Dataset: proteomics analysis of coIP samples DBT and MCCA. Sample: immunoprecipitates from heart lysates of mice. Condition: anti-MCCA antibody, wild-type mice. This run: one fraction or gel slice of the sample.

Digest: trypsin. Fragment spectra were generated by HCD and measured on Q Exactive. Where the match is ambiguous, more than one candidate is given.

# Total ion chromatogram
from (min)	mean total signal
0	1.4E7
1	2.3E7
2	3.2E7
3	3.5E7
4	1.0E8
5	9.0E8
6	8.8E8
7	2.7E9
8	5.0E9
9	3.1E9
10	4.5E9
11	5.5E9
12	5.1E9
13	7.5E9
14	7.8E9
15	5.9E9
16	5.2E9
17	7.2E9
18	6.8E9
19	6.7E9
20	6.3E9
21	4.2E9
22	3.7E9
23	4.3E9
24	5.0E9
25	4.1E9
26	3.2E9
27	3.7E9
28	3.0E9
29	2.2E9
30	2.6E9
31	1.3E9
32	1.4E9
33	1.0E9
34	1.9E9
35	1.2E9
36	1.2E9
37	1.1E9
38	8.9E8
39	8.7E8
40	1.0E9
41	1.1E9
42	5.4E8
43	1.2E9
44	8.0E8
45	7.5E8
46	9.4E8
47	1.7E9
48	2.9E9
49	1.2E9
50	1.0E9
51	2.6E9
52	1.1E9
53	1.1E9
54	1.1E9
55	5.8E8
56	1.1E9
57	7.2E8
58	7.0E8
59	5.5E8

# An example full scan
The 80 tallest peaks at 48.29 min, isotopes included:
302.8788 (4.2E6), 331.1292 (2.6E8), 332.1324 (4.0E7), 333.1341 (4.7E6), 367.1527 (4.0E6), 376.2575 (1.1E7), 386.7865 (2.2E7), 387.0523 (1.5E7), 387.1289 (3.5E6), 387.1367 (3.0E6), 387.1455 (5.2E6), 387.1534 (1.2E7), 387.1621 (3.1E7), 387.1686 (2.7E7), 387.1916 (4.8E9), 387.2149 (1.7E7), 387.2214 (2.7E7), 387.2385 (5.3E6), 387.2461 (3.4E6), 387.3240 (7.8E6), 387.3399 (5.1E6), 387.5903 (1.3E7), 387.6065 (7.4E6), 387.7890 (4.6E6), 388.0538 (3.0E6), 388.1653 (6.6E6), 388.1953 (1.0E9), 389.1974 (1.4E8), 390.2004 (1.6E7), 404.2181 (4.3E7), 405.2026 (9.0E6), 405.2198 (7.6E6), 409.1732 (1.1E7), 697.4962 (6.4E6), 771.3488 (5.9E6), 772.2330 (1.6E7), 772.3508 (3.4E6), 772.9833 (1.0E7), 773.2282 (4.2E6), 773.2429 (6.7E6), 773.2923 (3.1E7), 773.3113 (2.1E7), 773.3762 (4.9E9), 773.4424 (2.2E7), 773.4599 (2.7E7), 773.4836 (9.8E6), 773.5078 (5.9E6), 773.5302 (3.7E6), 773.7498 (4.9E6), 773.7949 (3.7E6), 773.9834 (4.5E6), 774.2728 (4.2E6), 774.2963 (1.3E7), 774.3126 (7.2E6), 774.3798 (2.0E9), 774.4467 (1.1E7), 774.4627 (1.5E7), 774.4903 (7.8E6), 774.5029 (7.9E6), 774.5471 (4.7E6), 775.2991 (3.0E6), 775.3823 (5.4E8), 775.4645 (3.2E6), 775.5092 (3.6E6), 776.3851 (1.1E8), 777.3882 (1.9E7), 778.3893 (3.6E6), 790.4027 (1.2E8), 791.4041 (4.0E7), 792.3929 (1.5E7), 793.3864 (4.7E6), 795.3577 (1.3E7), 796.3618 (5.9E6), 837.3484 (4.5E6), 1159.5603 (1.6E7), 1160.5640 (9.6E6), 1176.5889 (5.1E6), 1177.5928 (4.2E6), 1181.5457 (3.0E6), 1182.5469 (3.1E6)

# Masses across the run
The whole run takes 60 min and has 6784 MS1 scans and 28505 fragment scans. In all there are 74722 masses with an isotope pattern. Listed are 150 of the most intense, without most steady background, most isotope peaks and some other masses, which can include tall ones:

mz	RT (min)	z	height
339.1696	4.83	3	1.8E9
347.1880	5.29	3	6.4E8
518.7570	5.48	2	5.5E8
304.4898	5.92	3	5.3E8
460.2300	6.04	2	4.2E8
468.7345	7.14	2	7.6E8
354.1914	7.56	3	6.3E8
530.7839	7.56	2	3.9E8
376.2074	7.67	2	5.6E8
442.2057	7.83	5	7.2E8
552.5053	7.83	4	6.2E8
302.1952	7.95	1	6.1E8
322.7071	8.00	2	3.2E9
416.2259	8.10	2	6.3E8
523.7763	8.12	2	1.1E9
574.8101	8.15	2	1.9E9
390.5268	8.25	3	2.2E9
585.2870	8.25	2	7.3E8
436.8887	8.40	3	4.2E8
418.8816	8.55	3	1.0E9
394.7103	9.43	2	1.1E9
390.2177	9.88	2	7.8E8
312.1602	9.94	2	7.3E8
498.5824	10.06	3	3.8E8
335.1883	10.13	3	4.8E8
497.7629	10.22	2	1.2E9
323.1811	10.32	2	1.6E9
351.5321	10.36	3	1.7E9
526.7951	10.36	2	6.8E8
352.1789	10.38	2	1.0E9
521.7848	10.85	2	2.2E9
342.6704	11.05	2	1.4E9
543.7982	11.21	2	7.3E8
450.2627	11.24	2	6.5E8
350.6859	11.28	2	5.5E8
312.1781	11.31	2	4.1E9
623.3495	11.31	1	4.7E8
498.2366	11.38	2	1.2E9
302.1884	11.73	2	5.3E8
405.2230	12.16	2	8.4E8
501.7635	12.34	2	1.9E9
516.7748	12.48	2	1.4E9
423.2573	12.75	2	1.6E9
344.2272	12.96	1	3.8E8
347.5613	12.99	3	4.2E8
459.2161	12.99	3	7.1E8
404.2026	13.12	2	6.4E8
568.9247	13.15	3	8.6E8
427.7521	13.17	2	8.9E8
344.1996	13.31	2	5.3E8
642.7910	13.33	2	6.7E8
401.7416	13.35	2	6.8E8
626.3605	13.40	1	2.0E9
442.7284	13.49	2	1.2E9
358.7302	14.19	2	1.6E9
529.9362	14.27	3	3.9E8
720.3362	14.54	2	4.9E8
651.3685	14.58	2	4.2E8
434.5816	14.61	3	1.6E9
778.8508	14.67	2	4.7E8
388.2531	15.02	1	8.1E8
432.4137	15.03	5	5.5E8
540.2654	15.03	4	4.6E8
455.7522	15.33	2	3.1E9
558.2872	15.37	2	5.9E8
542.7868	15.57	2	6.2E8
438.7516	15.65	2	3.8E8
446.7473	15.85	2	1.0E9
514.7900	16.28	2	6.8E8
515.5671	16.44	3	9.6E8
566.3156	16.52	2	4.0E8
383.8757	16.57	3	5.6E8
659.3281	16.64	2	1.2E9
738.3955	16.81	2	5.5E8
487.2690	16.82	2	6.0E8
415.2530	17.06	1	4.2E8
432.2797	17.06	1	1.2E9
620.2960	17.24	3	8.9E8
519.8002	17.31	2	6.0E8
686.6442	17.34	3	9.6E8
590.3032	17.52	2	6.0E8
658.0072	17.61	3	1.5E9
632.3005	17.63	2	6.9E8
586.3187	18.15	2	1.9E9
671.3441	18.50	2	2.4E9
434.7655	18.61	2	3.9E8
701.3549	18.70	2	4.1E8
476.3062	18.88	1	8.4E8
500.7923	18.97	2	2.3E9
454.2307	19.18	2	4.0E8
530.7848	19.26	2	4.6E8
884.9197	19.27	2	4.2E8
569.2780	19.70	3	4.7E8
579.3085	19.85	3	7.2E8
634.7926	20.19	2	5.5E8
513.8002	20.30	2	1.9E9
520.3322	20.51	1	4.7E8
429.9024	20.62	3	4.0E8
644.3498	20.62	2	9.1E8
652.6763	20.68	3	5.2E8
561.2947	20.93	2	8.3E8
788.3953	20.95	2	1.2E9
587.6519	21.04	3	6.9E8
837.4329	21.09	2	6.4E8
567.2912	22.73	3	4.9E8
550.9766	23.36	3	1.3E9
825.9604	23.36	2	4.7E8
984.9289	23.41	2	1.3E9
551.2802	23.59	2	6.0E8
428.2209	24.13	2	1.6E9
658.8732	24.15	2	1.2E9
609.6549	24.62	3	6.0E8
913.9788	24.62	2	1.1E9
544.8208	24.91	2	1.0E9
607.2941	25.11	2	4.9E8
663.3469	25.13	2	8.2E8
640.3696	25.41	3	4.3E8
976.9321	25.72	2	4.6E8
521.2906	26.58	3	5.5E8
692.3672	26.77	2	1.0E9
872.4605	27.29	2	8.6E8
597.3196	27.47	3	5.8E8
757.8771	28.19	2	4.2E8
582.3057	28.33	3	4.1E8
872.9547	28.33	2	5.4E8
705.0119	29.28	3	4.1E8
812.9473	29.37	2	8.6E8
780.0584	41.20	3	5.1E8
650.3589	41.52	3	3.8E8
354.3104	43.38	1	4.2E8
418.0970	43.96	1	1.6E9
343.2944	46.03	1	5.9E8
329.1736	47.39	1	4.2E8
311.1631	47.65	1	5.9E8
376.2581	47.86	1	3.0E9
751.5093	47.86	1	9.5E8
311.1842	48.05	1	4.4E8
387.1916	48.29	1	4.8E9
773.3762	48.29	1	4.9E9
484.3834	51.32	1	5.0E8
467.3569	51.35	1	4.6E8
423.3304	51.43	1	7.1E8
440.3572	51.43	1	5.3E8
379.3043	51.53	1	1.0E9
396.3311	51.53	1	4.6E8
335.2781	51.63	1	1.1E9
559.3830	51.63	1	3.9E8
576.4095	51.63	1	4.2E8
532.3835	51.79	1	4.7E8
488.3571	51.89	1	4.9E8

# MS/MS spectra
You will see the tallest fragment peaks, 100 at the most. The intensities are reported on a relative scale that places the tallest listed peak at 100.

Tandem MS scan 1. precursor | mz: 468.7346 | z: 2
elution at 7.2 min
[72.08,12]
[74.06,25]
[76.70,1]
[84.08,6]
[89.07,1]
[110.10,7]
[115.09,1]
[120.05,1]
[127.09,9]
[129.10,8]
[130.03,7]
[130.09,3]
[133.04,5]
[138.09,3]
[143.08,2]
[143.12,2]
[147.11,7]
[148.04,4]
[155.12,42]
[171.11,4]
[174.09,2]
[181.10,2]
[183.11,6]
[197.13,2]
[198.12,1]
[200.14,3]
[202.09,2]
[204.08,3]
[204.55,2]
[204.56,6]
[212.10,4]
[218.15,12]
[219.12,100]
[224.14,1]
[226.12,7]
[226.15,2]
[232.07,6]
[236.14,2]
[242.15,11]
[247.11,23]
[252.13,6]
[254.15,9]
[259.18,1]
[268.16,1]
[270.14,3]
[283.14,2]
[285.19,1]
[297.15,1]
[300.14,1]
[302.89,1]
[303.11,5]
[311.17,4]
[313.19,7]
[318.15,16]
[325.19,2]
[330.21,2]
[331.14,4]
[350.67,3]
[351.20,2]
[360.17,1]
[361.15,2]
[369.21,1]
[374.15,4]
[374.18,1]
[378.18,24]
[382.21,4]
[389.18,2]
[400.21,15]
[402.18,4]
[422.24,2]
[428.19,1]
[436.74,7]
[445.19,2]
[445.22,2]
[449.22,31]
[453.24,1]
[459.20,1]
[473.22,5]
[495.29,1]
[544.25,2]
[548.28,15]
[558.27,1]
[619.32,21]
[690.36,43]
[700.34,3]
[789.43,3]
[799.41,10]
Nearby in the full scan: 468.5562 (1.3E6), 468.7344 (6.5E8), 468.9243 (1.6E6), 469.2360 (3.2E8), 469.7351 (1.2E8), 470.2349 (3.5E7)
Matched peaks: 147.11 = y1+; 218.15 = y2+; 378.18 = y3+; 449.22 = y4+; 548.28 = y5+; 619.32 = y6+; 690.36 = y7+; 789.43 = y8+; 247.11 = b2+; 318.15 = b3+; 389.18 = b4+; 129.10 = y1-H2O+; 130.09 = y1-NH3+; 200.14 = y2-H2O+; 360.17 = y3-H2O+; 361.15 = y3-NH3+; 183.11 = b2-CH4SO+; 254.15 = b3-CH4SO+; 300.14 = b3-H2O+; 325.19 = b4-CH4SO+; 495.29 = b6-CH4SO+; 120.05 = a1+; 219.12 = a2+; 436.74 = precursor-CH4SO++; 115.09 = internal AA-CO; 143.08 = internal AA; 143.12 = internal VA-CO; 171.11 = internal VA; 204.08 = internal AC[+57.0215]-CO; 232.07 = internal AC[+57.0215]; 242.15 = internal VAA; 303.11 = internal AC[+57.0215]A; 313.19 = internal AAVA; 331.14 = internal VAC[+57.0215]; 402.18 = internal AVAC[+57.0215]; 72.08 = Imm-V; 84.08 = Imm-K-NH3; 133.04 = Imm-C(cam)
Proposed sequence: M[+15.9949]VAAVAC[+57.0215]AK (0.99)
From: Methylcrotonoyl-CoA carboxylase beta chain, mitochondrial (Mccc2, Q3ULD5)

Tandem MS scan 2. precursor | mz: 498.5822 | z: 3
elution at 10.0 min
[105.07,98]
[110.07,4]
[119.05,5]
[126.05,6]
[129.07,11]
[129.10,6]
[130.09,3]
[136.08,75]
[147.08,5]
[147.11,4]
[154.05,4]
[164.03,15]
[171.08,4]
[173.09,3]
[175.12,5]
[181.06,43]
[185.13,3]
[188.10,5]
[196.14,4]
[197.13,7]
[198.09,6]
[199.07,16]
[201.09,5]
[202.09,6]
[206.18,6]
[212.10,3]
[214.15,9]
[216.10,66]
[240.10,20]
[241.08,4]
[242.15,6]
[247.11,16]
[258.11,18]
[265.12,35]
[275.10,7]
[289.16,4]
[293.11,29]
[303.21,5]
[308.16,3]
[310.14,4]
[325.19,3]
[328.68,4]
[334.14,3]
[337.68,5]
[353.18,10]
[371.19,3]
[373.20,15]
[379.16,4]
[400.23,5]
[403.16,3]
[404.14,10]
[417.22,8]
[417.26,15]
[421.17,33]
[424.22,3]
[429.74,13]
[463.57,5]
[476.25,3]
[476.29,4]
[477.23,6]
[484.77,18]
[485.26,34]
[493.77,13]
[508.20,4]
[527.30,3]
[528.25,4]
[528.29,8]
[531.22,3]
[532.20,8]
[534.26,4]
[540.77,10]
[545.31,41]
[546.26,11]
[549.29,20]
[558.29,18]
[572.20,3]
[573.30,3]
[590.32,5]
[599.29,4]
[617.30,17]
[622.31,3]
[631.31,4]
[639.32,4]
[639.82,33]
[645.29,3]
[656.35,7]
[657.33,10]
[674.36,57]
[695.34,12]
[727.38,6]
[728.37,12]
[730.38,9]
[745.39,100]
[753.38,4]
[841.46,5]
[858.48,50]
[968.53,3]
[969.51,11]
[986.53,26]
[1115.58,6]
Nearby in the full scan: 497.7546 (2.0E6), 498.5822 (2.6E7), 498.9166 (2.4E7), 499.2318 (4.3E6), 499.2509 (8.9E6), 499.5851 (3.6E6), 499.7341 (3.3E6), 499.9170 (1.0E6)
Matched peaks: 147.11 = y1+; 303.21 = y2+; 417.26 = y3+; 545.31 = y4+; 674.36 = y5+; 337.68 = y5++; 745.39 = y6+; 373.20 = y6++; 858.48 = y7+; 429.74 = y7++; 986.53 = y8+; 493.77 = y8++; 1115.58 = y9+; 558.29 = y9++; 639.82 = y10++; 216.10 = b2+; 379.16 = b3+; 508.20 = b4+; 129.10 = y1-H2O+; 130.09 = y1-NH3+; 400.23 = y3-NH3+; 527.30 = y4-H2O+; 528.29 = y4-NH3+; 656.35 = y5-H2O+; 657.33 = y5-NH3+; 328.68 = y5-H2O++; 727.38 = y6-H2O+; 728.37 = y6-NH3+; 841.46 = y7-NH3+; 968.53 = y8-H2O+; 969.51 = y8-NH3+; 484.77 = y8-H2O++; 485.26 = y8-NH3++; 549.29 = y9-H2O++; 631.31 = y10-NH3++; 695.34 = y11-NH3++; 198.09 = b2-H2O+; 199.07 = b2-NH3+; 188.10 = a2+; 173.09 = internal AE-CO; 185.13 = internal LA; 201.09 = internal AE; 214.15 = internal QL-CO; 240.10 = internal EQ-H2O; 242.15 = internal QL; 258.11 = internal EQ; 265.12 = internal YE-CO; 275.10 = internal YE-H2O; 293.11 = internal YE; 353.18 = internal EQL-H2O; 371.19 = internal EQL; 403.16 = internal QYE-H2O; 421.17 = internal QYE; 528.25 = internal EQNR; 534.26 = internal YEQL; 136.08 = Imm-Y
Proposed sequence: SQYEQLAEQNRK (0.99)
From: Keratin, type I cytoskeletal 10 (KRT10, P13645, Homo sapiens) (or a close relative), a common contaminant

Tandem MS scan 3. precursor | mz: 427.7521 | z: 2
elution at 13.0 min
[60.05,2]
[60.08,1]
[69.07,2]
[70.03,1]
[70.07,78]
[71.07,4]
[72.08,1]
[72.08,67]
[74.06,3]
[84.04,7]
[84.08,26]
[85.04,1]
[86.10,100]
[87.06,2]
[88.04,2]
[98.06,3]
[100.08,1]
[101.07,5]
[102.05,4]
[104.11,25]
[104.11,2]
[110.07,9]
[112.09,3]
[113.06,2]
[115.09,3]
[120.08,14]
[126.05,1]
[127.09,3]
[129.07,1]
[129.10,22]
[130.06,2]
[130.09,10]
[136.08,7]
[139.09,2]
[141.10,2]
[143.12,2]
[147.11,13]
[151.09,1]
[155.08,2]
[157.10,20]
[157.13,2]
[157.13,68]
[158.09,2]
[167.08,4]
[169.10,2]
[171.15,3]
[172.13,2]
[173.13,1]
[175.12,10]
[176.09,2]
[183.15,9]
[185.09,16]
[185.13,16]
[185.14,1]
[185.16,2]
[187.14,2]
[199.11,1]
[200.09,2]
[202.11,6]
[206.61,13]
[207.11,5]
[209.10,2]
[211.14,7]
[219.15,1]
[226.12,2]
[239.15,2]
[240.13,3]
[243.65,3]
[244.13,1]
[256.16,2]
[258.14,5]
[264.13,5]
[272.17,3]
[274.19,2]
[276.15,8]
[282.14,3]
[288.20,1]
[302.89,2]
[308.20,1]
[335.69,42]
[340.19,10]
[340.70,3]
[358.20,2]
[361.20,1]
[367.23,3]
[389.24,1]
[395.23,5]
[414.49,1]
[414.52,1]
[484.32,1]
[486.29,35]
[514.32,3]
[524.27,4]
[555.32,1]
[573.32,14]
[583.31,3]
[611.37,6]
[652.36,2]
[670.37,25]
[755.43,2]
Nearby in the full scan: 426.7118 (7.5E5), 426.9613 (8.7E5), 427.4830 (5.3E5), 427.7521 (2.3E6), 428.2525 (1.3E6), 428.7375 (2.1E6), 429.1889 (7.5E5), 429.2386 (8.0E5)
Matched peaks: 147.11 = y1+; 276.15 = y2+; 389.24 = y3+; 486.29 = y4+; 243.65 = y4++; 573.32 = y5+; 670.37 = y6+; 335.69 = y6++; 185.13 = b2+; 129.10 = y1-H2O+; 130.09 = y1-NH3+; 258.14 = y2-H2O+; 555.32 = y5-H2O+; 652.36 = y6-H2O+; 157.13 = a2+; 157.10 = internal PS-CO; 167.08 = internal PS-H2O; 183.15 = internal LP-CO; 185.09 = internal PS; 211.14 = internal LP; 264.13 = internal PSP-H2O; 282.14 = internal PSP; 340.19 = internal PIE; 395.23 = internal LPSP; 524.27 = internal PSPIE; 60.05 = Imm-S; 70.07 = Imm-P; 84.04 = Imm-E-H2O; 84.08 = Imm-K-NH3; 86.10 = Imm-L/I; 102.05 = Imm-E
Proposed sequence: ALPSPIEK (0.99)
From: Igh protein (Igh, Q58E56)

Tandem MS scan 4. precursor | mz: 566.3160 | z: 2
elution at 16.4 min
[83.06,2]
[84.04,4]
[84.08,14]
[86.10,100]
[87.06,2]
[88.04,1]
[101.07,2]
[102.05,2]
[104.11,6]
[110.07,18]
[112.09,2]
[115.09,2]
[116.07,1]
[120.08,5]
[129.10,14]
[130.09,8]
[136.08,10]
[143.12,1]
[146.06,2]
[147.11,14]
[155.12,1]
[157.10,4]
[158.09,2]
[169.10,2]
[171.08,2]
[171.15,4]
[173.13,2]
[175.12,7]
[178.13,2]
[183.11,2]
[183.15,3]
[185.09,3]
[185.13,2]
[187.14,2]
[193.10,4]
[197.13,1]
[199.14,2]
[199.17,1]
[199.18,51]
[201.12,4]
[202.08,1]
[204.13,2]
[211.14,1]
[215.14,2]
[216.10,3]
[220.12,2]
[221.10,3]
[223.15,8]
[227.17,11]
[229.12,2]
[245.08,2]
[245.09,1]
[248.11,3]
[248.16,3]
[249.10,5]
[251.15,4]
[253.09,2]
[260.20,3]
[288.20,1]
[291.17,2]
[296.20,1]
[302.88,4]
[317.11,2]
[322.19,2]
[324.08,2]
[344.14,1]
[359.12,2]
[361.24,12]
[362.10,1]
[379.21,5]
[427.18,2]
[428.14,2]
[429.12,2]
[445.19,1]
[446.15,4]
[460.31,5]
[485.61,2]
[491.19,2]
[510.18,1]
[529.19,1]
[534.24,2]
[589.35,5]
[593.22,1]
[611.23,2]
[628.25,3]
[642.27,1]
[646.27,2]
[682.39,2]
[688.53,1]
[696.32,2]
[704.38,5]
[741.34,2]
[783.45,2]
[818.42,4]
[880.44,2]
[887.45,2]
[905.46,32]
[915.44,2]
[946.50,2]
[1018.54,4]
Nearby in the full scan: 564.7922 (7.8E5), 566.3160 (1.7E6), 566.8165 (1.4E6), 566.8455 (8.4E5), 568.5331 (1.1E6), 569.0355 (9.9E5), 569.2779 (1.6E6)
Matched peaks: 147.11 = y1+; 260.20 = y2+; 361.24 = y3+; 460.31 = y4+; 589.35 = y5+; 704.38 = y6+; 818.42 = y7+; 905.46 = y8+; 1018.54 = y9+; 227.17 = b2+; 129.10 = y1-H2O+; 130.09 = y1-NH3+; 887.45 = y8-H2O+; 296.20 = b3-H2O+; 199.18 = a2+; 173.13 = internal LS-CO; 183.11 = internal LS-H2O; 187.14 = internal TI-CO; 197.13 = internal TI-H2O; 201.12 = internal LS; 202.08 = internal SN; 215.14 = internal TI; 229.12 = internal EV; 245.08 = internal DE; 317.11 = internal SND; 344.14 = internal DEV; 359.12 = internal NDE; 445.19 = internal DEVT; 446.15 = internal SNDE; 84.04 = Imm-E-H2O; 84.08 = Imm-K-NH3; 86.10 = Imm-L/I; 87.06 = Imm-N; 88.04 = Imm-D; 102.05 = Imm-E
Proposed sequence: LLSNDEVTIK (0.99)
From: TFG protein (Tfg, Q9Z1A1)

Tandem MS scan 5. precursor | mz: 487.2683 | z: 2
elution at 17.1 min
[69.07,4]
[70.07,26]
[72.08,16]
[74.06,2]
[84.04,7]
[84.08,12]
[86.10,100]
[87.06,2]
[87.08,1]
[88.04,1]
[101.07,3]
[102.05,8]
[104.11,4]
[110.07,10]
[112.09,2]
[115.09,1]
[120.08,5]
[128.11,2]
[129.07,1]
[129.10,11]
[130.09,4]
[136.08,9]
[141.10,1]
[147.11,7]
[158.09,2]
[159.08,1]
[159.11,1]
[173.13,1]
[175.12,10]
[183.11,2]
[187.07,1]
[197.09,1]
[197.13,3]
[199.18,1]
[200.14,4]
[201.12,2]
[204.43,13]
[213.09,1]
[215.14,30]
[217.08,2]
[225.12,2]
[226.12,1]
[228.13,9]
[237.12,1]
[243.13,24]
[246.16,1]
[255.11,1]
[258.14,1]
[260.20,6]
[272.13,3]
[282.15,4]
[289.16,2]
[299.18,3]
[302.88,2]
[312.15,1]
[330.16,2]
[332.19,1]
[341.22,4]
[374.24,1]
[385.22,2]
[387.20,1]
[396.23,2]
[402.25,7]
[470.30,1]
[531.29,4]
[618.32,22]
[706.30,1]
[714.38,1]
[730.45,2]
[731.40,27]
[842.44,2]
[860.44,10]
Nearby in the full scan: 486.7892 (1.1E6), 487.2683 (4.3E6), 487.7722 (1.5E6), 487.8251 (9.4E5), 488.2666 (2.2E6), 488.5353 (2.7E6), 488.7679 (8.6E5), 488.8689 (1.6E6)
Matched peaks: 175.12 = y1+; 289.16 = y2+; 402.25 = y3+; 531.29 = y4+; 618.32 = y5+; 731.40 = y6+; 860.44 = y7+; 243.13 = b2+; 158.09 = y1-NH3+; 272.13 = y2-NH3+; 385.22 = y3-NH3+; 714.38 = y6-NH3+; 842.44 = y7-H2O+; 225.12 = b2-H2O+; 215.14 = a2+; 173.13 = internal IS-CO; 183.11 = internal IS-H2O; 200.14 = internal LN-CO; 201.12 = internal IS; 217.08 = internal SE; 228.13 = internal LN; 312.15 = internal EIS-H2O; 330.16 = internal EIS; 84.04 = Imm-E-H2O; 86.10 = Imm-L/I; 87.06 = Imm-N; 102.05 = Imm-E; 112.09 = Imm-R-NH3
Proposed sequence: IEISELNR (0.99)
From: Keratin, type II cytoskeletal 2 epidermal (KRT2, P35908, Homo sapiens) (or a close relative), a common contaminant

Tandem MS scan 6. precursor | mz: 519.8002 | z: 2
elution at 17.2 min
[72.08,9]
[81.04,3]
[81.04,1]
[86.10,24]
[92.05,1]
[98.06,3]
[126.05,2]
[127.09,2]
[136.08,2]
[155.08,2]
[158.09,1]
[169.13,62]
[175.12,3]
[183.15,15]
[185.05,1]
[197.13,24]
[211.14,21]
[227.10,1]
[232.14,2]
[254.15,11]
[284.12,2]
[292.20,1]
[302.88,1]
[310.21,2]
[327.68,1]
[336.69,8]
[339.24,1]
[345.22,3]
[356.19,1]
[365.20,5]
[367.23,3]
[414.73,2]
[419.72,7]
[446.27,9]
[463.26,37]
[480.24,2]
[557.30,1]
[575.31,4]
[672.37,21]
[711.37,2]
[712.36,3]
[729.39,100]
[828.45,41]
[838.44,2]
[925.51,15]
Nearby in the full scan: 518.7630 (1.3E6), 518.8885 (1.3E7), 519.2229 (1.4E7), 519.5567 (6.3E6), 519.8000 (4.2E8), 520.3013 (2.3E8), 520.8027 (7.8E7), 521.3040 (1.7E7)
Matched peaks: 175.12 = y1+; 232.14 = y2+; 345.22 = y3+; 446.27 = y4+; 575.31 = y5+; 672.37 = y6+; 336.69 = y6++; 729.39 = y7+; 365.20 = y7++; 828.45 = y8+; 414.73 = y8++; 925.51 = y9+; 463.26 = y9++; 211.14 = b2+; 310.21 = b3+; 367.23 = b4+; 158.09 = y1-NH3+; 557.30 = y5-H2O+; 327.68 = y6-H2O++; 711.37 = y7-H2O+; 712.36 = y7-NH3+; 356.19 = y7-H2O++; 292.20 = b3-H2O+; 183.15 = a2+; 339.24 = a4+; 127.09 = internal GP-CO; 155.08 = internal GP; 169.13 = internal PV-CO; 197.13 = internal PV; 227.10 = internal PE; 254.15 = internal PVG; 284.12 = internal GPE; 480.24 = internal PVGPE; 72.08 = Imm-V; 86.10 = Imm-L/I
Proposed sequence: IPVGPETLGR (0.99)
From: ATP synthase F(1) complex catalytic subunit beta, mitochondrial (Atp5f1b, P56480)

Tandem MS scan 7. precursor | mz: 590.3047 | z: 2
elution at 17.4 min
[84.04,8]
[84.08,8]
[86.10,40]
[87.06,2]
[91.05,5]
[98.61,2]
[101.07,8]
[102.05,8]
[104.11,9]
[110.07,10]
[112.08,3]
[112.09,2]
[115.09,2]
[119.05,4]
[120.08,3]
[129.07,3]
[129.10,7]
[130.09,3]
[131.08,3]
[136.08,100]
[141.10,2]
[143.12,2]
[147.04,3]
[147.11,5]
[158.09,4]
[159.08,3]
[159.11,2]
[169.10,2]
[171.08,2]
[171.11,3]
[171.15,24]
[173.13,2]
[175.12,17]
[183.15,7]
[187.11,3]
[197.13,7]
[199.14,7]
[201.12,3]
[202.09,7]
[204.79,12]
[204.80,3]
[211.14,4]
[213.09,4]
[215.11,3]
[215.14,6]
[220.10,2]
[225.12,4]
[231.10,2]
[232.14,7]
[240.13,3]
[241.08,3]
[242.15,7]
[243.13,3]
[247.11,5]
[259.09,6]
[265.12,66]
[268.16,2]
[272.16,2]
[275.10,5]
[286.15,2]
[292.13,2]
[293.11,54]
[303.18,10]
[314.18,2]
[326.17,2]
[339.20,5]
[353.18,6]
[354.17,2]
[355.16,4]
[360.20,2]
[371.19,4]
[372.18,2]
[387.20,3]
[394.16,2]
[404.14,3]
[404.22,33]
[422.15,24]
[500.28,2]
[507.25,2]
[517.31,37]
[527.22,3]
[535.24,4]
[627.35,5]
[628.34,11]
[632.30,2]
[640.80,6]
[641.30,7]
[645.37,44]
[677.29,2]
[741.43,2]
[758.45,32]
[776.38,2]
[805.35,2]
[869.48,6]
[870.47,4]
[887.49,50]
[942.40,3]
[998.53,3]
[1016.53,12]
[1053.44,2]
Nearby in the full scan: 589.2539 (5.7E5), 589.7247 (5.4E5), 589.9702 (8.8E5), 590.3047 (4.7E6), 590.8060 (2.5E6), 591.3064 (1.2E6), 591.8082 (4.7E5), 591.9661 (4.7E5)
Matched peaks: 175.12 = y1+; 232.14 = y2+; 303.18 = y3+; 404.22 = y4+; 517.31 = y5+; 645.37 = y6+; 758.45 = y7+; 887.49 = y8+; 1016.53 = y9+; 293.11 = b2+; 422.15 = b3+; 535.24 = b4+; 776.38 = b6+; 158.09 = y1-NH3+; 215.11 = y2-NH3+; 286.15 = y3-NH3+; 387.20 = y4-NH3+; 500.28 = y5-NH3+; 627.35 = y6-H2O+; 628.34 = y6-NH3+; 314.18 = y6-H2O++; 741.43 = y7-NH3+; 869.48 = y8-H2O+; 870.47 = y8-NH3+; 998.53 = y9-H2O+; 275.10 = b2-H2O+; 404.14 = b3-H2O+; 265.12 = a2+; 394.16 = a3+; 507.25 = a4+; 129.07 = internal AG; 197.13 = internal IT-H2O; 215.14 = internal IT; 225.12 = internal EL-H2O; 231.10 = internal EE-CO; 241.08 = internal EE-H2O; 242.15 = internal LQ; 243.13 = internal EL; 259.09 = internal EE; 353.18 = internal ELQ-H2O; 354.17 = internal EEL-H2O; 371.19 = internal ELQ; 372.18 = internal EEL; 84.04 = Imm-E-H2O; 86.10 = Imm-L/I; 101.07 = Imm-Q; 102.05 = Imm-E; 112.09 = Imm-R-NH3; 136.08 = Imm-Y
Proposed sequence: YEELQITAGR (0.99)
From: Keratin, type II cytoskeletal 1 (KRT1, P04264, Homo sapiens) (or a close relative), a common contaminant

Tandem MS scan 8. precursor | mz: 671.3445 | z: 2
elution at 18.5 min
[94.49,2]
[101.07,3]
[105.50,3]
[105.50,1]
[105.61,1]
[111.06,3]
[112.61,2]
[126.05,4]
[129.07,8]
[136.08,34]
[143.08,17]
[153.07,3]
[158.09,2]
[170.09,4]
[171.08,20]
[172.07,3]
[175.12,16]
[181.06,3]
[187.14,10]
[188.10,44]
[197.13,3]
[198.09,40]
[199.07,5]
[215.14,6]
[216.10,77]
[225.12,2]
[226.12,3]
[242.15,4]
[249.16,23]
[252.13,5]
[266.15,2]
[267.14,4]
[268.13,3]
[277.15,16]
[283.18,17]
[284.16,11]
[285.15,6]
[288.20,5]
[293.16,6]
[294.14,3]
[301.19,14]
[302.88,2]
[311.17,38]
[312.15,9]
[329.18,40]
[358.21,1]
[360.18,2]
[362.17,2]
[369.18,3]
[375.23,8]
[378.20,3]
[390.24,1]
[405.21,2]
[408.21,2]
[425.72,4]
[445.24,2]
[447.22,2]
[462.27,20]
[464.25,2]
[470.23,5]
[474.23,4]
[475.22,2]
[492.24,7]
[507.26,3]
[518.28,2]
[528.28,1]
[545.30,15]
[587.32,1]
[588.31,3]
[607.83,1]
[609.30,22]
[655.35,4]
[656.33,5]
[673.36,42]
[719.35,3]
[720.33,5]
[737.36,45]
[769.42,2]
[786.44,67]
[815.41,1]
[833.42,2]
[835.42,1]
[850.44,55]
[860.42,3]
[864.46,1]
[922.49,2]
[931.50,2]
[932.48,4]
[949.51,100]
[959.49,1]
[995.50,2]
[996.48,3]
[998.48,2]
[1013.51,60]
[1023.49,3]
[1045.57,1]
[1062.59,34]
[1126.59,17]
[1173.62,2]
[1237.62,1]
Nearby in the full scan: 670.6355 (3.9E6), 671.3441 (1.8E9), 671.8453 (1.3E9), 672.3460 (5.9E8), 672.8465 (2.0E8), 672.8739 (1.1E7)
Matched peaks: 175.12 = y1+; 288.20 = y2+; 375.23 = y3+; 462.27 = y4+; 609.30 = y5+; 737.36 = y6+; 369.18 = y6++; 850.44 = y7+; 425.72 = y7++; 1013.51 = y8+; 507.26 = y8++; 1126.59 = y9+; 216.10 = b2+; 329.18 = b3+; 492.24 = b4+; 158.09 = y1-NH3+; 358.21 = y3-NH3+; 445.24 = y4-NH3+; 545.30 = y5-CH4SO+; 673.36 = y6-CH4SO+; 719.35 = y6-H2O+; 720.33 = y6-NH3+; 360.18 = y6-H2O++; 786.44 = y7-CH4SO+; 833.42 = y7-NH3+; 949.51 = y8-CH4SO+; 995.50 = y8-H2O+; 996.48 = y8-NH3+; 1062.59 = y9-CH4SO+; 198.09 = b2-H2O+; 199.07 = b2-NH3+; 311.17 = b3-H2O+; 312.15 = b3-NH3+; 474.23 = b4-H2O+; 475.22 = b4-NH3+; 587.32 = b5-H2O+; 588.31 = b5-NH3+; 188.10 = a2+; 301.19 = a3+; 464.25 = a4+; 187.14 = internal TL-CO; 197.13 = internal TL-H2O; 215.14 = internal TL; 242.15 = internal LQ; 249.16 = internal LY-CO; 277.15 = internal LY; 378.20 = internal TLY; 390.24 = internal LYL; 405.21 = internal YLQ; 101.07 = Imm-Q; 136.08 = Imm-Y
Proposed sequence: NTLYLQM[+15.9949]SSLR (0.99)
From: Ig heavy chain V region 5-76 (P18529)

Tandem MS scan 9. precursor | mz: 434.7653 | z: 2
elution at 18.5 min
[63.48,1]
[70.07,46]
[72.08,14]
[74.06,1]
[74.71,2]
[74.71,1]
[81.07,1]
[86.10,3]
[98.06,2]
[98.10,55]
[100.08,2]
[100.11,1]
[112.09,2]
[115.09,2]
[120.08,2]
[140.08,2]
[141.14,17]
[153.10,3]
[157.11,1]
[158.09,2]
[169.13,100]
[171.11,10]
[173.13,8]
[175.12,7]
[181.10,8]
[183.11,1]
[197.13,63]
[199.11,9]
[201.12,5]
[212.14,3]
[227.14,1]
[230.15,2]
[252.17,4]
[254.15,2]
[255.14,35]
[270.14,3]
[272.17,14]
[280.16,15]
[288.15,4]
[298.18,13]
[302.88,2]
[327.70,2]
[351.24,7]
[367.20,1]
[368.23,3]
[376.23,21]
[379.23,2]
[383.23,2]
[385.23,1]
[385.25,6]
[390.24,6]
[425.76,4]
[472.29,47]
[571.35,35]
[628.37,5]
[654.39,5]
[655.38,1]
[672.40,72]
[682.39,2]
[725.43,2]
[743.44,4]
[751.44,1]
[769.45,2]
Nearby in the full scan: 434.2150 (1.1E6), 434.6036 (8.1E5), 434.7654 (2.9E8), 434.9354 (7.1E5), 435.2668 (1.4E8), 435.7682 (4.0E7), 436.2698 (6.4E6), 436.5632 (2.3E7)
Matched peaks: 175.12 = y1+; 272.17 = y2+; 385.25 = y3+; 472.29 = y4+; 571.35 = y5+; 672.40 = y6+; 743.44 = y7+; 197.13 = b2+; 298.18 = b3+; 157.11 = y1-H2O+; 158.09 = y1-NH3+; 255.14 = y2-NH3+; 368.23 = y3-NH3+; 654.39 = y6-H2O+; 327.70 = y6-H2O++; 725.43 = y7-H2O+; 280.16 = b3-H2O+; 379.23 = b4-H2O+; 98.10 = a1+; 169.13 = a2+; 425.76 = precursor-H2O++; 173.13 = internal TV-CO; 183.11 = internal TV-H2O; 201.12 = internal TV; 270.14 = internal TVS-H2O; 288.15 = internal TVS; 70.07 = Imm-P; 72.08 = Imm-V; 74.06 = Imm-T; 86.10 = Imm-L/I; 112.09 = Imm-R-NH3
Proposed sequence: [+26.0157]-VATVSLPR (0.65)
From: Trypsin (P00761, Sus scrofa), a common contaminant, if the peptide is right

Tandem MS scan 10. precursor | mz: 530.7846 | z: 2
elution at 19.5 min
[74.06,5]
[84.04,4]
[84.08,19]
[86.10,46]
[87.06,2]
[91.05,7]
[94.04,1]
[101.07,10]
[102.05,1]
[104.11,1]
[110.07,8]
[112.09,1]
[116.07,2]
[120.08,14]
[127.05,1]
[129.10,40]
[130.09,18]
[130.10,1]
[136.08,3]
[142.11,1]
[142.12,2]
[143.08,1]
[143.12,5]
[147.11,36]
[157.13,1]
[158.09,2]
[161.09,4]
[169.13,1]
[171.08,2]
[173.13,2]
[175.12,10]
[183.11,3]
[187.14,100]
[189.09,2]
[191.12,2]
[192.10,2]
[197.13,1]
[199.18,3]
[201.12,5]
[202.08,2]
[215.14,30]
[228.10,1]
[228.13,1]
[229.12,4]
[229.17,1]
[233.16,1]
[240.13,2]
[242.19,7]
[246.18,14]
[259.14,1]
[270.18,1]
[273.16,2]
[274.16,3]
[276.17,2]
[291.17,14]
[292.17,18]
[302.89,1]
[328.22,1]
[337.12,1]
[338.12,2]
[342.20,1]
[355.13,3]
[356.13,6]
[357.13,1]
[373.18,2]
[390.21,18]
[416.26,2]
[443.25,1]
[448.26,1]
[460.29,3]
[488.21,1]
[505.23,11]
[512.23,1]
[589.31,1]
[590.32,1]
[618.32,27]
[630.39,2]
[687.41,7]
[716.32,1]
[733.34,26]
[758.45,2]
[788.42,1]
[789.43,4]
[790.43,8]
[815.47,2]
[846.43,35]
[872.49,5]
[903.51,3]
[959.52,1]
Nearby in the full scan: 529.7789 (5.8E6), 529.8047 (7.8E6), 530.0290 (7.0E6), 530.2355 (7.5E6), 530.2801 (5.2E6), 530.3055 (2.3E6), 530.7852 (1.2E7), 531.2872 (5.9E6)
Matched peaks: 175.12 = y1+; 276.17 = y2+; 390.21 = y3+; 505.23 = y4+; 618.32 = y5+; 733.34 = y6+; 846.43 = y7+; 959.52 = y8+; 215.14 = b2+; 328.22 = b3+; 443.25 = b4+; 158.09 = y1-NH3+; 259.14 = y2-NH3+; 373.18 = y3-NH3+; 488.21 = y4-NH3+; 716.32 = y6-NH3+; 197.13 = b2-H2O+; 74.06 = a1+; 187.14 = a2+; 201.12 = internal LD-CO; 229.12 = internal LD; 342.20 = internal LLD; 86.10 = Imm-L/I; 87.06 = Imm-N; 112.09 = Imm-R-NH3
Proposed sequence: TLLDIDNTR (0.99)
From: Keratin, type I cytoskeletal 9 (KRT9, P35527, Homo sapiens) (or a close relative), a common contaminant

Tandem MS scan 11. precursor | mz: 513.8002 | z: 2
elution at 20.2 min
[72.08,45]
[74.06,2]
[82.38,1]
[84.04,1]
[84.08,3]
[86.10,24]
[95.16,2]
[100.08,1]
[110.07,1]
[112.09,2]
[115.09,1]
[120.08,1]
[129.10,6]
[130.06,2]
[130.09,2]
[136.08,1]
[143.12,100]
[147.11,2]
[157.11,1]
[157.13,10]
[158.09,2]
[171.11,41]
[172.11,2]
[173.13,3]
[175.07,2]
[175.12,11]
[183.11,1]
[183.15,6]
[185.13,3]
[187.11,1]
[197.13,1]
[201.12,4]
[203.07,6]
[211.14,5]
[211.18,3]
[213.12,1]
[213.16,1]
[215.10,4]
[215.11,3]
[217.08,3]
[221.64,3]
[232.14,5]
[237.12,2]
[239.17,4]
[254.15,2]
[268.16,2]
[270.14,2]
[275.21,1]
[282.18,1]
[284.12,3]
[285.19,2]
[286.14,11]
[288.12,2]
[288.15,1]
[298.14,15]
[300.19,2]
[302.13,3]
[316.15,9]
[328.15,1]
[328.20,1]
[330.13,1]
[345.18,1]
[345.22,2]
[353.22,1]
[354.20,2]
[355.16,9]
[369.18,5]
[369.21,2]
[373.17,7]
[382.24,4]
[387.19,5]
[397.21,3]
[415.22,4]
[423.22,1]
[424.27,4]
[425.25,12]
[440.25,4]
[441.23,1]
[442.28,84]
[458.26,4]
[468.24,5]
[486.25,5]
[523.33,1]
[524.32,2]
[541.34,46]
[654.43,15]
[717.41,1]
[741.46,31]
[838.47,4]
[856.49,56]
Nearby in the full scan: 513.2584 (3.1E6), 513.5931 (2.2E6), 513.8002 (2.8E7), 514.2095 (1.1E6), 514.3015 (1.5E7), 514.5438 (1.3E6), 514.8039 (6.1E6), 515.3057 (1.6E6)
Matched peaks: 175.12 = y1+; 232.14 = y2+; 345.22 = y3+; 442.28 = y4+; 541.34 = y5+; 654.43 = y6+; 741.46 = y7+; 856.49 = y8+; 171.11 = b2+; 286.14 = b3+; 373.17 = b4+; 486.25 = b5+; 157.11 = y1-H2O+; 158.09 = y1-NH3+; 215.11 = y2-NH3+; 328.20 = y3-NH3+; 424.27 = y4-H2O+; 425.25 = y4-NH3+; 524.32 = y5-NH3+; 838.47 = y8-H2O+; 355.16 = b4-H2O+; 468.24 = b5-H2O+; 143.12 = a2+; 345.18 = a4+; 458.26 = a5+; 173.13 = internal SL-CO; 175.07 = internal DS-CO; 183.11 = internal SL-H2O; 183.15 = internal PI-CO; 187.11 = internal VD-CO; 197.13 = internal VP; 201.12 = internal SL; 203.07 = internal DS; 211.14 = internal PI; 213.16 = internal LV; 215.10 = internal VD; 268.16 = internal PIG; 282.18 = internal SLV-H2O; 284.12 = internal VDS-H2O; 298.14 = internal DSL-H2O; 300.19 = internal SLV; 302.13 = internal VDS; 316.15 = internal DSL; 415.22 = internal VDSL; 72.08 = Imm-V; 86.10 = Imm-L/I; 112.09 = Imm-R-NH3
Proposed sequence: AVDSLVPIGR (0.99)
From: ATP synthase F(1) complex subunit alpha, mitochondrial (Atp5f1a, Q03265)

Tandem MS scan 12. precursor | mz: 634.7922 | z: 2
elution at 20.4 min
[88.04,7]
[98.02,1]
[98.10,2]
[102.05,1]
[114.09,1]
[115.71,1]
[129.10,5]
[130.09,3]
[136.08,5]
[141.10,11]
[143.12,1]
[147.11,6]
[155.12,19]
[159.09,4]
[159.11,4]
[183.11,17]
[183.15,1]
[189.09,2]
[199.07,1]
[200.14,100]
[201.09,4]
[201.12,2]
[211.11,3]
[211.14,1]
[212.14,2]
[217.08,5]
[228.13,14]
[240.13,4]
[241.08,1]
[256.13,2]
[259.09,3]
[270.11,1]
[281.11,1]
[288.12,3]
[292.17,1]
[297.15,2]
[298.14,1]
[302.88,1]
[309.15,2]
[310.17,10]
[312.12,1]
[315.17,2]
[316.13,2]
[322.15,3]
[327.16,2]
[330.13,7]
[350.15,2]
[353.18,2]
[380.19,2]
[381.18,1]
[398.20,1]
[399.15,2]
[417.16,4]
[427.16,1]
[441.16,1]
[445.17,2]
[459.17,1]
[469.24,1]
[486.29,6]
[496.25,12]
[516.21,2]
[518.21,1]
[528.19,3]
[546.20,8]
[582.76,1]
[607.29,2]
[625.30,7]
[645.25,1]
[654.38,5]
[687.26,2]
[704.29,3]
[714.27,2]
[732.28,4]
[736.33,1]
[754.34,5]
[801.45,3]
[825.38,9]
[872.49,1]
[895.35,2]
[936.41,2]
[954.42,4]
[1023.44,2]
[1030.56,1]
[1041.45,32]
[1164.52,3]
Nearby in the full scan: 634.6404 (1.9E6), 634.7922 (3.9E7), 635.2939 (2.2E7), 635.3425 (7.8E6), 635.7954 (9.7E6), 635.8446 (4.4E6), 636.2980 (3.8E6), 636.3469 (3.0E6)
Matched peaks: 147.11 = y1+; 310.17 = y2+; 496.25 = y3+; 625.30 = y4+; 754.34 = y5+; 825.38 = y6+; 954.42 = y7+; 1041.45 = y8+; 228.13 = b2+; 315.17 = b3+; 129.10 = y1-H2O+; 130.09 = y1-NH3+; 292.17 = y2-H2O+; 607.29 = y4-H2O+; 736.33 = y5-H2O+; 936.41 = y7-H2O+; 1023.44 = y8-H2O+; 211.11 = b2-NH3+; 297.15 = b3-H2O+; 298.14 = b3-NH3+; 200.14 = a2+; 183.11 = internal IS-H2O; 189.09 = internal SE-CO; 199.07 = internal SE-H2O; 201.09 = internal EA; 201.12 = internal IS; 217.08 = internal SE; 241.08 = internal EE-H2O; 259.09 = internal EE; 270.11 = internal SEA-H2O; 288.12 = internal SEA; 312.12 = internal EAE-H2O; 316.13 = internal EW; 322.15 = internal WY-CO; 330.13 = internal EAE; 350.15 = internal WY; 417.16 = internal SEAE; 427.16 = internal EEW-H2O; 445.17 = internal EEW; 459.17 = internal EAEE; 516.21 = internal AEEW; 102.05 = Imm-E; 136.08 = Imm-Y; 159.09 = Imm-W
Proposed sequence: NISEAEEWYK (0.99)
From: Desmin (Des, P31001)

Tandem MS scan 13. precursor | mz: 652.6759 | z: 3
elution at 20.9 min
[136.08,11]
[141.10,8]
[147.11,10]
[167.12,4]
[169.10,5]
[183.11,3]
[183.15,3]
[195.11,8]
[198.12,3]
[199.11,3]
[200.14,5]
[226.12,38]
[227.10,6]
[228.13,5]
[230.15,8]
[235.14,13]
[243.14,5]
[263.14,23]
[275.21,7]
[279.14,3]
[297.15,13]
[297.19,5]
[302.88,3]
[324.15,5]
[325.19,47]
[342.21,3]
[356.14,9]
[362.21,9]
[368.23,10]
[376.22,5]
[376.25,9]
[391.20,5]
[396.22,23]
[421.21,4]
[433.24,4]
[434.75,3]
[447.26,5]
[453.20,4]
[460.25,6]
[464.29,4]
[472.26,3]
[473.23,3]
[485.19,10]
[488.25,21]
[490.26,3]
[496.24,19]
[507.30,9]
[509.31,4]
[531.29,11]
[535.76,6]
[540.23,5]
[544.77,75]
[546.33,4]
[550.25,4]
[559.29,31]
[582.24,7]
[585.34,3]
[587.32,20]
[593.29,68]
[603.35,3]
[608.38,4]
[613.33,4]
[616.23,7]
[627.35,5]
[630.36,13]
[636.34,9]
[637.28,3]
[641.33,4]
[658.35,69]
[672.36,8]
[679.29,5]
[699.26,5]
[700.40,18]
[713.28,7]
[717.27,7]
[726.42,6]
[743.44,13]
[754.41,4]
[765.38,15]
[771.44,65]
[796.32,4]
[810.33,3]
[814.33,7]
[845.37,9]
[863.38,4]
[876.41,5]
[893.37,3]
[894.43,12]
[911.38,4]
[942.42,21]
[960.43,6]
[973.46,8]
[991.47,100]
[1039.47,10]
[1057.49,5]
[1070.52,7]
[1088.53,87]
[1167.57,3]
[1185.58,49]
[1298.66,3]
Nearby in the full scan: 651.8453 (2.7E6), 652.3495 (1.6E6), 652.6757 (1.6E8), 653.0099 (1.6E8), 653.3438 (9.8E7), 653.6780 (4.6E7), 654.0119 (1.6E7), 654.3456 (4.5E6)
Matched peaks: 147.11 = y1+; 275.21 = y2+; 376.25 = y3+; 507.30 = y4+; 636.34 = y5+; 765.38 = y6+; 894.43 = y7+; 991.47 = y8+; 496.24 = y8++; 1088.53 = y9+; 544.77 = y9++; 1185.58 = y10+; 593.29 = y10++; 1298.66 = y11+; 169.10 = b2+; 297.15 = b3+; 396.22 = b4+; 559.29 = b5+; 658.35 = b6+; 771.44 = b7+; 490.26 = y4-NH3+; 876.41 = y7-H2O+; 973.46 = y8-H2O+; 1070.52 = y9-H2O+; 535.76 = y9-H2O++; 1167.57 = y10-H2O+; 279.14 = b3-H2O+; 641.33 = b6-NH3+; 754.41 = b7-NH3+; 141.10 = a2+; 368.23 = a4+; 531.29 = a5+; 630.36 = a6+; 743.44 = a7+; 167.12 = internal PP-CO; 195.11 = internal PP; 198.12 = internal PQ-CO; 199.11 = internal PE-CO; 200.14 = internal QV-CO; 226.12 = internal PQ; 227.10 = internal PE; 228.13 = internal QV; 230.15 = internal TK; 235.14 = internal VY-CO; 263.14 = internal VY; 324.15 = internal PPE; 325.19 = internal PQV; 356.14 = internal PEE; 362.21 = internal VYV; 376.22 = internal YVL; 391.20 = internal QVY; 421.21 = internal PPPE; 453.20 = internal PPEE; 485.19 = internal PEEE; 488.25 = internal PQVY; 550.25 = internal PPPEE; 582.24 = internal PPEEE; 587.32 = internal PQVYV; 616.23 = internal PEEEM; 679.29 = internal PPPEEE; 700.40 = internal PQVYVL; 713.28 = internal PPEEEM; 717.27 = internal PEEEMT; 136.08 = Imm-Y
Proposed sequence: APQVYVLPPPEEEMTKK (0.99)
From: Immunoglobulin heavy constant gamma 2A (Ighg2a, P01865) (or a close relative)

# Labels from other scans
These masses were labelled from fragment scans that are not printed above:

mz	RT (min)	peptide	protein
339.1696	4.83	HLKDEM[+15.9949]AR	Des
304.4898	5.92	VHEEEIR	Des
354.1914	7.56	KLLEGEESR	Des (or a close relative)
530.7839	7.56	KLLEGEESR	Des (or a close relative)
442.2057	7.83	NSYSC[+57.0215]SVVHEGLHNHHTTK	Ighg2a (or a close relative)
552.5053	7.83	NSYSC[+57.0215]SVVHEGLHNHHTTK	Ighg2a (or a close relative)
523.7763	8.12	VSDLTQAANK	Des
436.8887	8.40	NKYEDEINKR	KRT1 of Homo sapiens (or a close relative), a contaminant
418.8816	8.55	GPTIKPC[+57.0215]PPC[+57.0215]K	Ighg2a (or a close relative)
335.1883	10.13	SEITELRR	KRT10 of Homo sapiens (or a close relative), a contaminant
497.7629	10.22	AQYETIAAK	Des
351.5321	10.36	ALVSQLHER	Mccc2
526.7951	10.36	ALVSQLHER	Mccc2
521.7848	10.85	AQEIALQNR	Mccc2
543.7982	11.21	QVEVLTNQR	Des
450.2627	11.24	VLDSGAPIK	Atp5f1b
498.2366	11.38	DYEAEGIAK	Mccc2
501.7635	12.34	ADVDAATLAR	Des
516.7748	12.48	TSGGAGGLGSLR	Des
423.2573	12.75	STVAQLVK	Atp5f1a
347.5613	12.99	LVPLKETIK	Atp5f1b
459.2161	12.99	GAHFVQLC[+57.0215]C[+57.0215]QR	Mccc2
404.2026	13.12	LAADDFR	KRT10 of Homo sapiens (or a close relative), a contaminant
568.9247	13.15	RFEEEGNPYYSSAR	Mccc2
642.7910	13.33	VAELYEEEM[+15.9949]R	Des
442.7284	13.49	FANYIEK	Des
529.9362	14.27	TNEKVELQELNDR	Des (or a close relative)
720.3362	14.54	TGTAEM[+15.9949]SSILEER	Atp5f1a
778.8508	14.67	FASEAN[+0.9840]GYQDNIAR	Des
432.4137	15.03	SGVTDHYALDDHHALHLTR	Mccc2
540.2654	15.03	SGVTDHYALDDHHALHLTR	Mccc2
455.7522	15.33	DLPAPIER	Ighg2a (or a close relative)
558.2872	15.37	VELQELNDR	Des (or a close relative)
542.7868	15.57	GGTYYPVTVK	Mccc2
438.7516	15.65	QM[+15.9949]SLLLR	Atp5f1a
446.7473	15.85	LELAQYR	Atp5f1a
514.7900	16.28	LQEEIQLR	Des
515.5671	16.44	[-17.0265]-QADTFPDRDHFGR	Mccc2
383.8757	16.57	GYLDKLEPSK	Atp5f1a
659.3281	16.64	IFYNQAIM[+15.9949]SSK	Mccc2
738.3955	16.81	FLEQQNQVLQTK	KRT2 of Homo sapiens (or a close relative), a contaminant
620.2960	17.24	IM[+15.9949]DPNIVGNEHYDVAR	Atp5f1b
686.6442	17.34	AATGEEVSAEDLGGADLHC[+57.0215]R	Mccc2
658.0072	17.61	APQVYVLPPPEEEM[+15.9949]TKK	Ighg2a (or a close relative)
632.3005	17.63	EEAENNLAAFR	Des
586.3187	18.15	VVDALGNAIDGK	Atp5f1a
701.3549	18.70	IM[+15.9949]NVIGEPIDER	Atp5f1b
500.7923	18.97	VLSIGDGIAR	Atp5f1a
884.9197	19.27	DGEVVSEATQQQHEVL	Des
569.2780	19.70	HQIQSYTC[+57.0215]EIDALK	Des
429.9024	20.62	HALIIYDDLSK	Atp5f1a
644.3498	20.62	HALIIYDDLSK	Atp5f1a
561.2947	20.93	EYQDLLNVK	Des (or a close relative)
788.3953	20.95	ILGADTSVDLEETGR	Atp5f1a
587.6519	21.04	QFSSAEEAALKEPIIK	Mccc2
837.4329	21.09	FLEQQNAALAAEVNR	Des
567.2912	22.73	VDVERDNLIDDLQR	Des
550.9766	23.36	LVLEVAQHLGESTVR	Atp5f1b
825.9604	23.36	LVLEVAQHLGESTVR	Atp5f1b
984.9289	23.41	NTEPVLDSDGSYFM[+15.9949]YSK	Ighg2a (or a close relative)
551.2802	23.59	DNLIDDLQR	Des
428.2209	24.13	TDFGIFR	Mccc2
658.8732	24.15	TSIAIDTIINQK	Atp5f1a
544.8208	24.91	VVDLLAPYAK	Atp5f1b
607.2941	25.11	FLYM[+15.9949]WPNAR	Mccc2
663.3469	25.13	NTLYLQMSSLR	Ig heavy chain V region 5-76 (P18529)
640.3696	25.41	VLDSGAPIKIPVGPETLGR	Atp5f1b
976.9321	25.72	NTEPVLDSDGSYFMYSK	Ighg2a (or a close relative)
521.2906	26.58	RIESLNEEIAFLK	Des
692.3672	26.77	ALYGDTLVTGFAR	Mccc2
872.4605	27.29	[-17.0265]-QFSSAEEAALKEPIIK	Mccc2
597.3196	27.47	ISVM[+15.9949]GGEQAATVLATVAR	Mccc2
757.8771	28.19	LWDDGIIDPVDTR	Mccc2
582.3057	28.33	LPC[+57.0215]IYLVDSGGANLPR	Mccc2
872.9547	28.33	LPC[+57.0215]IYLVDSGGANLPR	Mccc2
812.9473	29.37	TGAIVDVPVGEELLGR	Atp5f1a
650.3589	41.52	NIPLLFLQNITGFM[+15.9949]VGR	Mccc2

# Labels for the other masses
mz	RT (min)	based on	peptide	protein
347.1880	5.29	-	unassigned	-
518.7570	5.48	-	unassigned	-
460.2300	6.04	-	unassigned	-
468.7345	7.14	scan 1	M[+15.9949]VAAVAC[+57.0215]AK	Mccc2
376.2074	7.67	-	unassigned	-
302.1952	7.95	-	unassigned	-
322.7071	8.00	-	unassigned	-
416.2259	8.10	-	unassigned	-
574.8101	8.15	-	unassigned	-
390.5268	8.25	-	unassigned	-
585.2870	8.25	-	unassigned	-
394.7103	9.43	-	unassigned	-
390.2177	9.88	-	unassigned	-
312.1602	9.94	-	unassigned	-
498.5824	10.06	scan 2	SQYEQLAEQNRK	KRT10 of Homo sapiens (or a close relative), a contaminant
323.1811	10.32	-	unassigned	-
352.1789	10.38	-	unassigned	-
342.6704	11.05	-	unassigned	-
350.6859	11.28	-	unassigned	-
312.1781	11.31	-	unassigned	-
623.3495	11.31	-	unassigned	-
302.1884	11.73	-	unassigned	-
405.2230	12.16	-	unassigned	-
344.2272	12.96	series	probably a PEG-type polymer or detergent, in a series with steps of C2H4O	-
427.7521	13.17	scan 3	ALPSPIEK	Igh
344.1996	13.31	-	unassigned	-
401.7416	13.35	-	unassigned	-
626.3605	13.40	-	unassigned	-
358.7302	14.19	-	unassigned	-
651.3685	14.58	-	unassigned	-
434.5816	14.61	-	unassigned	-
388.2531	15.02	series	probably a PEG-type polymer or detergent, in a series with steps of C2H4O	-
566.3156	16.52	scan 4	LLSNDEVTIK	Tfg
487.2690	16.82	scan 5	IEISELNR	KRT2 of Homo sapiens (or a close relative), a contaminant
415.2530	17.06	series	probably a PEG-type polymer or detergent, in a series with steps of C2H4O	-
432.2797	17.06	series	probably a PEG-type polymer or detergent, in a series with steps of C2H4O	-
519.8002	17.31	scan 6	IPVGPETLGR	Atp5f1b
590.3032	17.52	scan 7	YEELQITAGR	KRT1 of Homo sapiens (or a close relative), a contaminant
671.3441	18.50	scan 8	NTLYLQM[+15.9949]SSLR	Ig heavy chain V region 5-76 (P18529)
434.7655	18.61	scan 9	[+26.0157]-VATVSLPR (uncertain)	Trypsin (P00761) of Sus scrofa, a contaminant, if the peptide is right
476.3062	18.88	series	probably a PEG-type polymer or detergent, in a series with steps of C2H4O	-
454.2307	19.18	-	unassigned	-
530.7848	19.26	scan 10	TLLDIDNTR	KRT9 of Homo sapiens (or a close relative), a contaminant
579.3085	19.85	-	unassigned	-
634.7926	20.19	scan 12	NISEAEEWYK	Des
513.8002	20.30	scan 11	AVDSLVPIGR	Atp5f1a
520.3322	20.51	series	probably a PEG-type polymer or detergent, in a series with steps of C2H4O	-
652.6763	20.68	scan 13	APQVYVLPPPEEEMTKK	Ighg2a (or a close relative)
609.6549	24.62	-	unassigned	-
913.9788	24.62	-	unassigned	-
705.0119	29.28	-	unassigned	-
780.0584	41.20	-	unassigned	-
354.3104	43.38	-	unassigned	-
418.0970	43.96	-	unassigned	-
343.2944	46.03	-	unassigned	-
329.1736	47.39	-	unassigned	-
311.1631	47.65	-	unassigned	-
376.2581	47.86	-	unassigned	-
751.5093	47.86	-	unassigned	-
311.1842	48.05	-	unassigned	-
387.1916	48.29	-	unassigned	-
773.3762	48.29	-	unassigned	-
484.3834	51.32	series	probably a PEG-type polymer or detergent, in a series with steps of C2H4O	-
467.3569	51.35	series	probably a PEG-type polymer or detergent, in a series with steps of C2H4O	-
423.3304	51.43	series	probably a PEG-type polymer or detergent, in a series with steps of C2H4O	-
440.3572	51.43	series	probably a PEG-type polymer or detergent, in a series with steps of C2H4O	-
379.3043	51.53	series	probably a PEG-type polymer or detergent, in a series with steps of C2H4O	-
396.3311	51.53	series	probably a PEG-type polymer or detergent, in a series with steps of C2H4O	-
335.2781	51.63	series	probably a PEG-type polymer or detergent, in a series with steps of C2H4O	-
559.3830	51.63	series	probably a PEG-type polymer or detergent, in a series with steps of C2H4O	-
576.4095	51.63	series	probably a PEG-type polymer or detergent, in a series with steps of C2H4O	-
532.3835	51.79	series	probably a PEG-type polymer or detergent, in a series with steps of C2H4O	-
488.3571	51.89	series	probably a PEG-type polymer or detergent, in a series with steps of C2H4O	-

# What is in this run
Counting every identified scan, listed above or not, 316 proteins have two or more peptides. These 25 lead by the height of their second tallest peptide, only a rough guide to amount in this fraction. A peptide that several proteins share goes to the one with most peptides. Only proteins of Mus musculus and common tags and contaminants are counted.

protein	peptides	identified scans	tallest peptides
Immunoglobulin heavy constant gamma 2A (Ighg2a, P01865) (or a close relative)	62	329	3.1E9 2.9E9 1.5E9
Ig heavy chain V region 5-76 (P18529)	7	42	3.3E9 2.4E9 6.3E7
ATP synthase F(1) complex subunit alpha, mitochondrial (Atp5f1a, Q03265)	83	396	2.3E9 1.9E9 1.9E9
Desmin (Des, P31001)	72	353	1.9E9 1.8E9 1.4E9
Methylcrotonoyl-CoA carboxylase beta chain, mitochondrial (Mccc2, Q3ULD5)	84	543	2.2E9 1.7E9 1.6E9
ATP synthase F(1) complex catalytic subunit beta, mitochondrial (Atp5f1b, P56480)	50	251	1.3E9 1.0E9 8.9E8
Keratin, type II cytoskeletal 1 (KRT1, P04264, Homo sapiens), a common contaminant	45	164	6.3E8 6.0E8 4.2E8
Keratin, type II cytoskeletal 2 epidermal (KRT2, P35908, Homo sapiens), a common contaminant	45	103	6.0E8 5.5E8 2.7E8
Keratin, type I cytoskeletal 10 (KRT10, P13645, Homo sapiens), a common contaminant	39	128	6.4E8 4.8E8 3.8E8
Ighg protein (Ighg, Q91Z05)	20	59	9.3E8 4.6E8 3.0E8
Albumin (ALB, P02769, Bos taurus), a common contaminant	41	95	3.2E8 2.3E8 1.8E8
Igh protein (Igh, Q58E56)	13	68	8.9E8 2.2E8 1.7E8
Vimentin (Vim, P20152)	44	126	2.1E8 2.0E8 1.9E8
Keratin, type I cytoskeletal 9 (KRT9, P35527, Homo sapiens), a common contaminant	36	117	4.6E8 2.0E8 1.8E8
TFG protein (Tfg, Q9Z1A1)	15	38	4.0E8 1.9E8 6.4E7
Myosin-6 (Myh6, Q02566)	105	192	2.1E8 1.8E8 1.1E8
Sarcalumenin (Srl, Q7TQ48)	38	123	2.9E8 1.8E8 1.7E8
ADP/ATP translocase 1 (Slc25a4, P48962)	22	47	2.3E8 1.7E8 1.5E8
Trifunctional enzyme subunit beta, mitochondrial (Hadhb, Q99JY0)	30	66	1.5E8 1.5E8 1.4E8
Tubulin beta-5 chain (Tubb5, P99024)	26	88	2.4E8 1.3E8 6.9E7
Actin, alpha cardiac muscle 1 (Actc1, P68033) (or a close relative)	18	36	1.4E8 1.2E8 8.8E7
Ig gamma-3 chain C region (P03987)	9	25	1.3E8 1.2E8 1.1E8
Tubulin alpha-4A chain (Tuba4a, P68368)	4	14	1.2E8 9.9E7 2.5E7
Tubulin beta-4B chain (Tubb4b, P68372)	3	21	1.2E8 9.5E7 3.5E7
Elongation factor 1-alpha 2 (Eef1a2, P62631)	17	33	1.1E8 9.1E7 6.4E7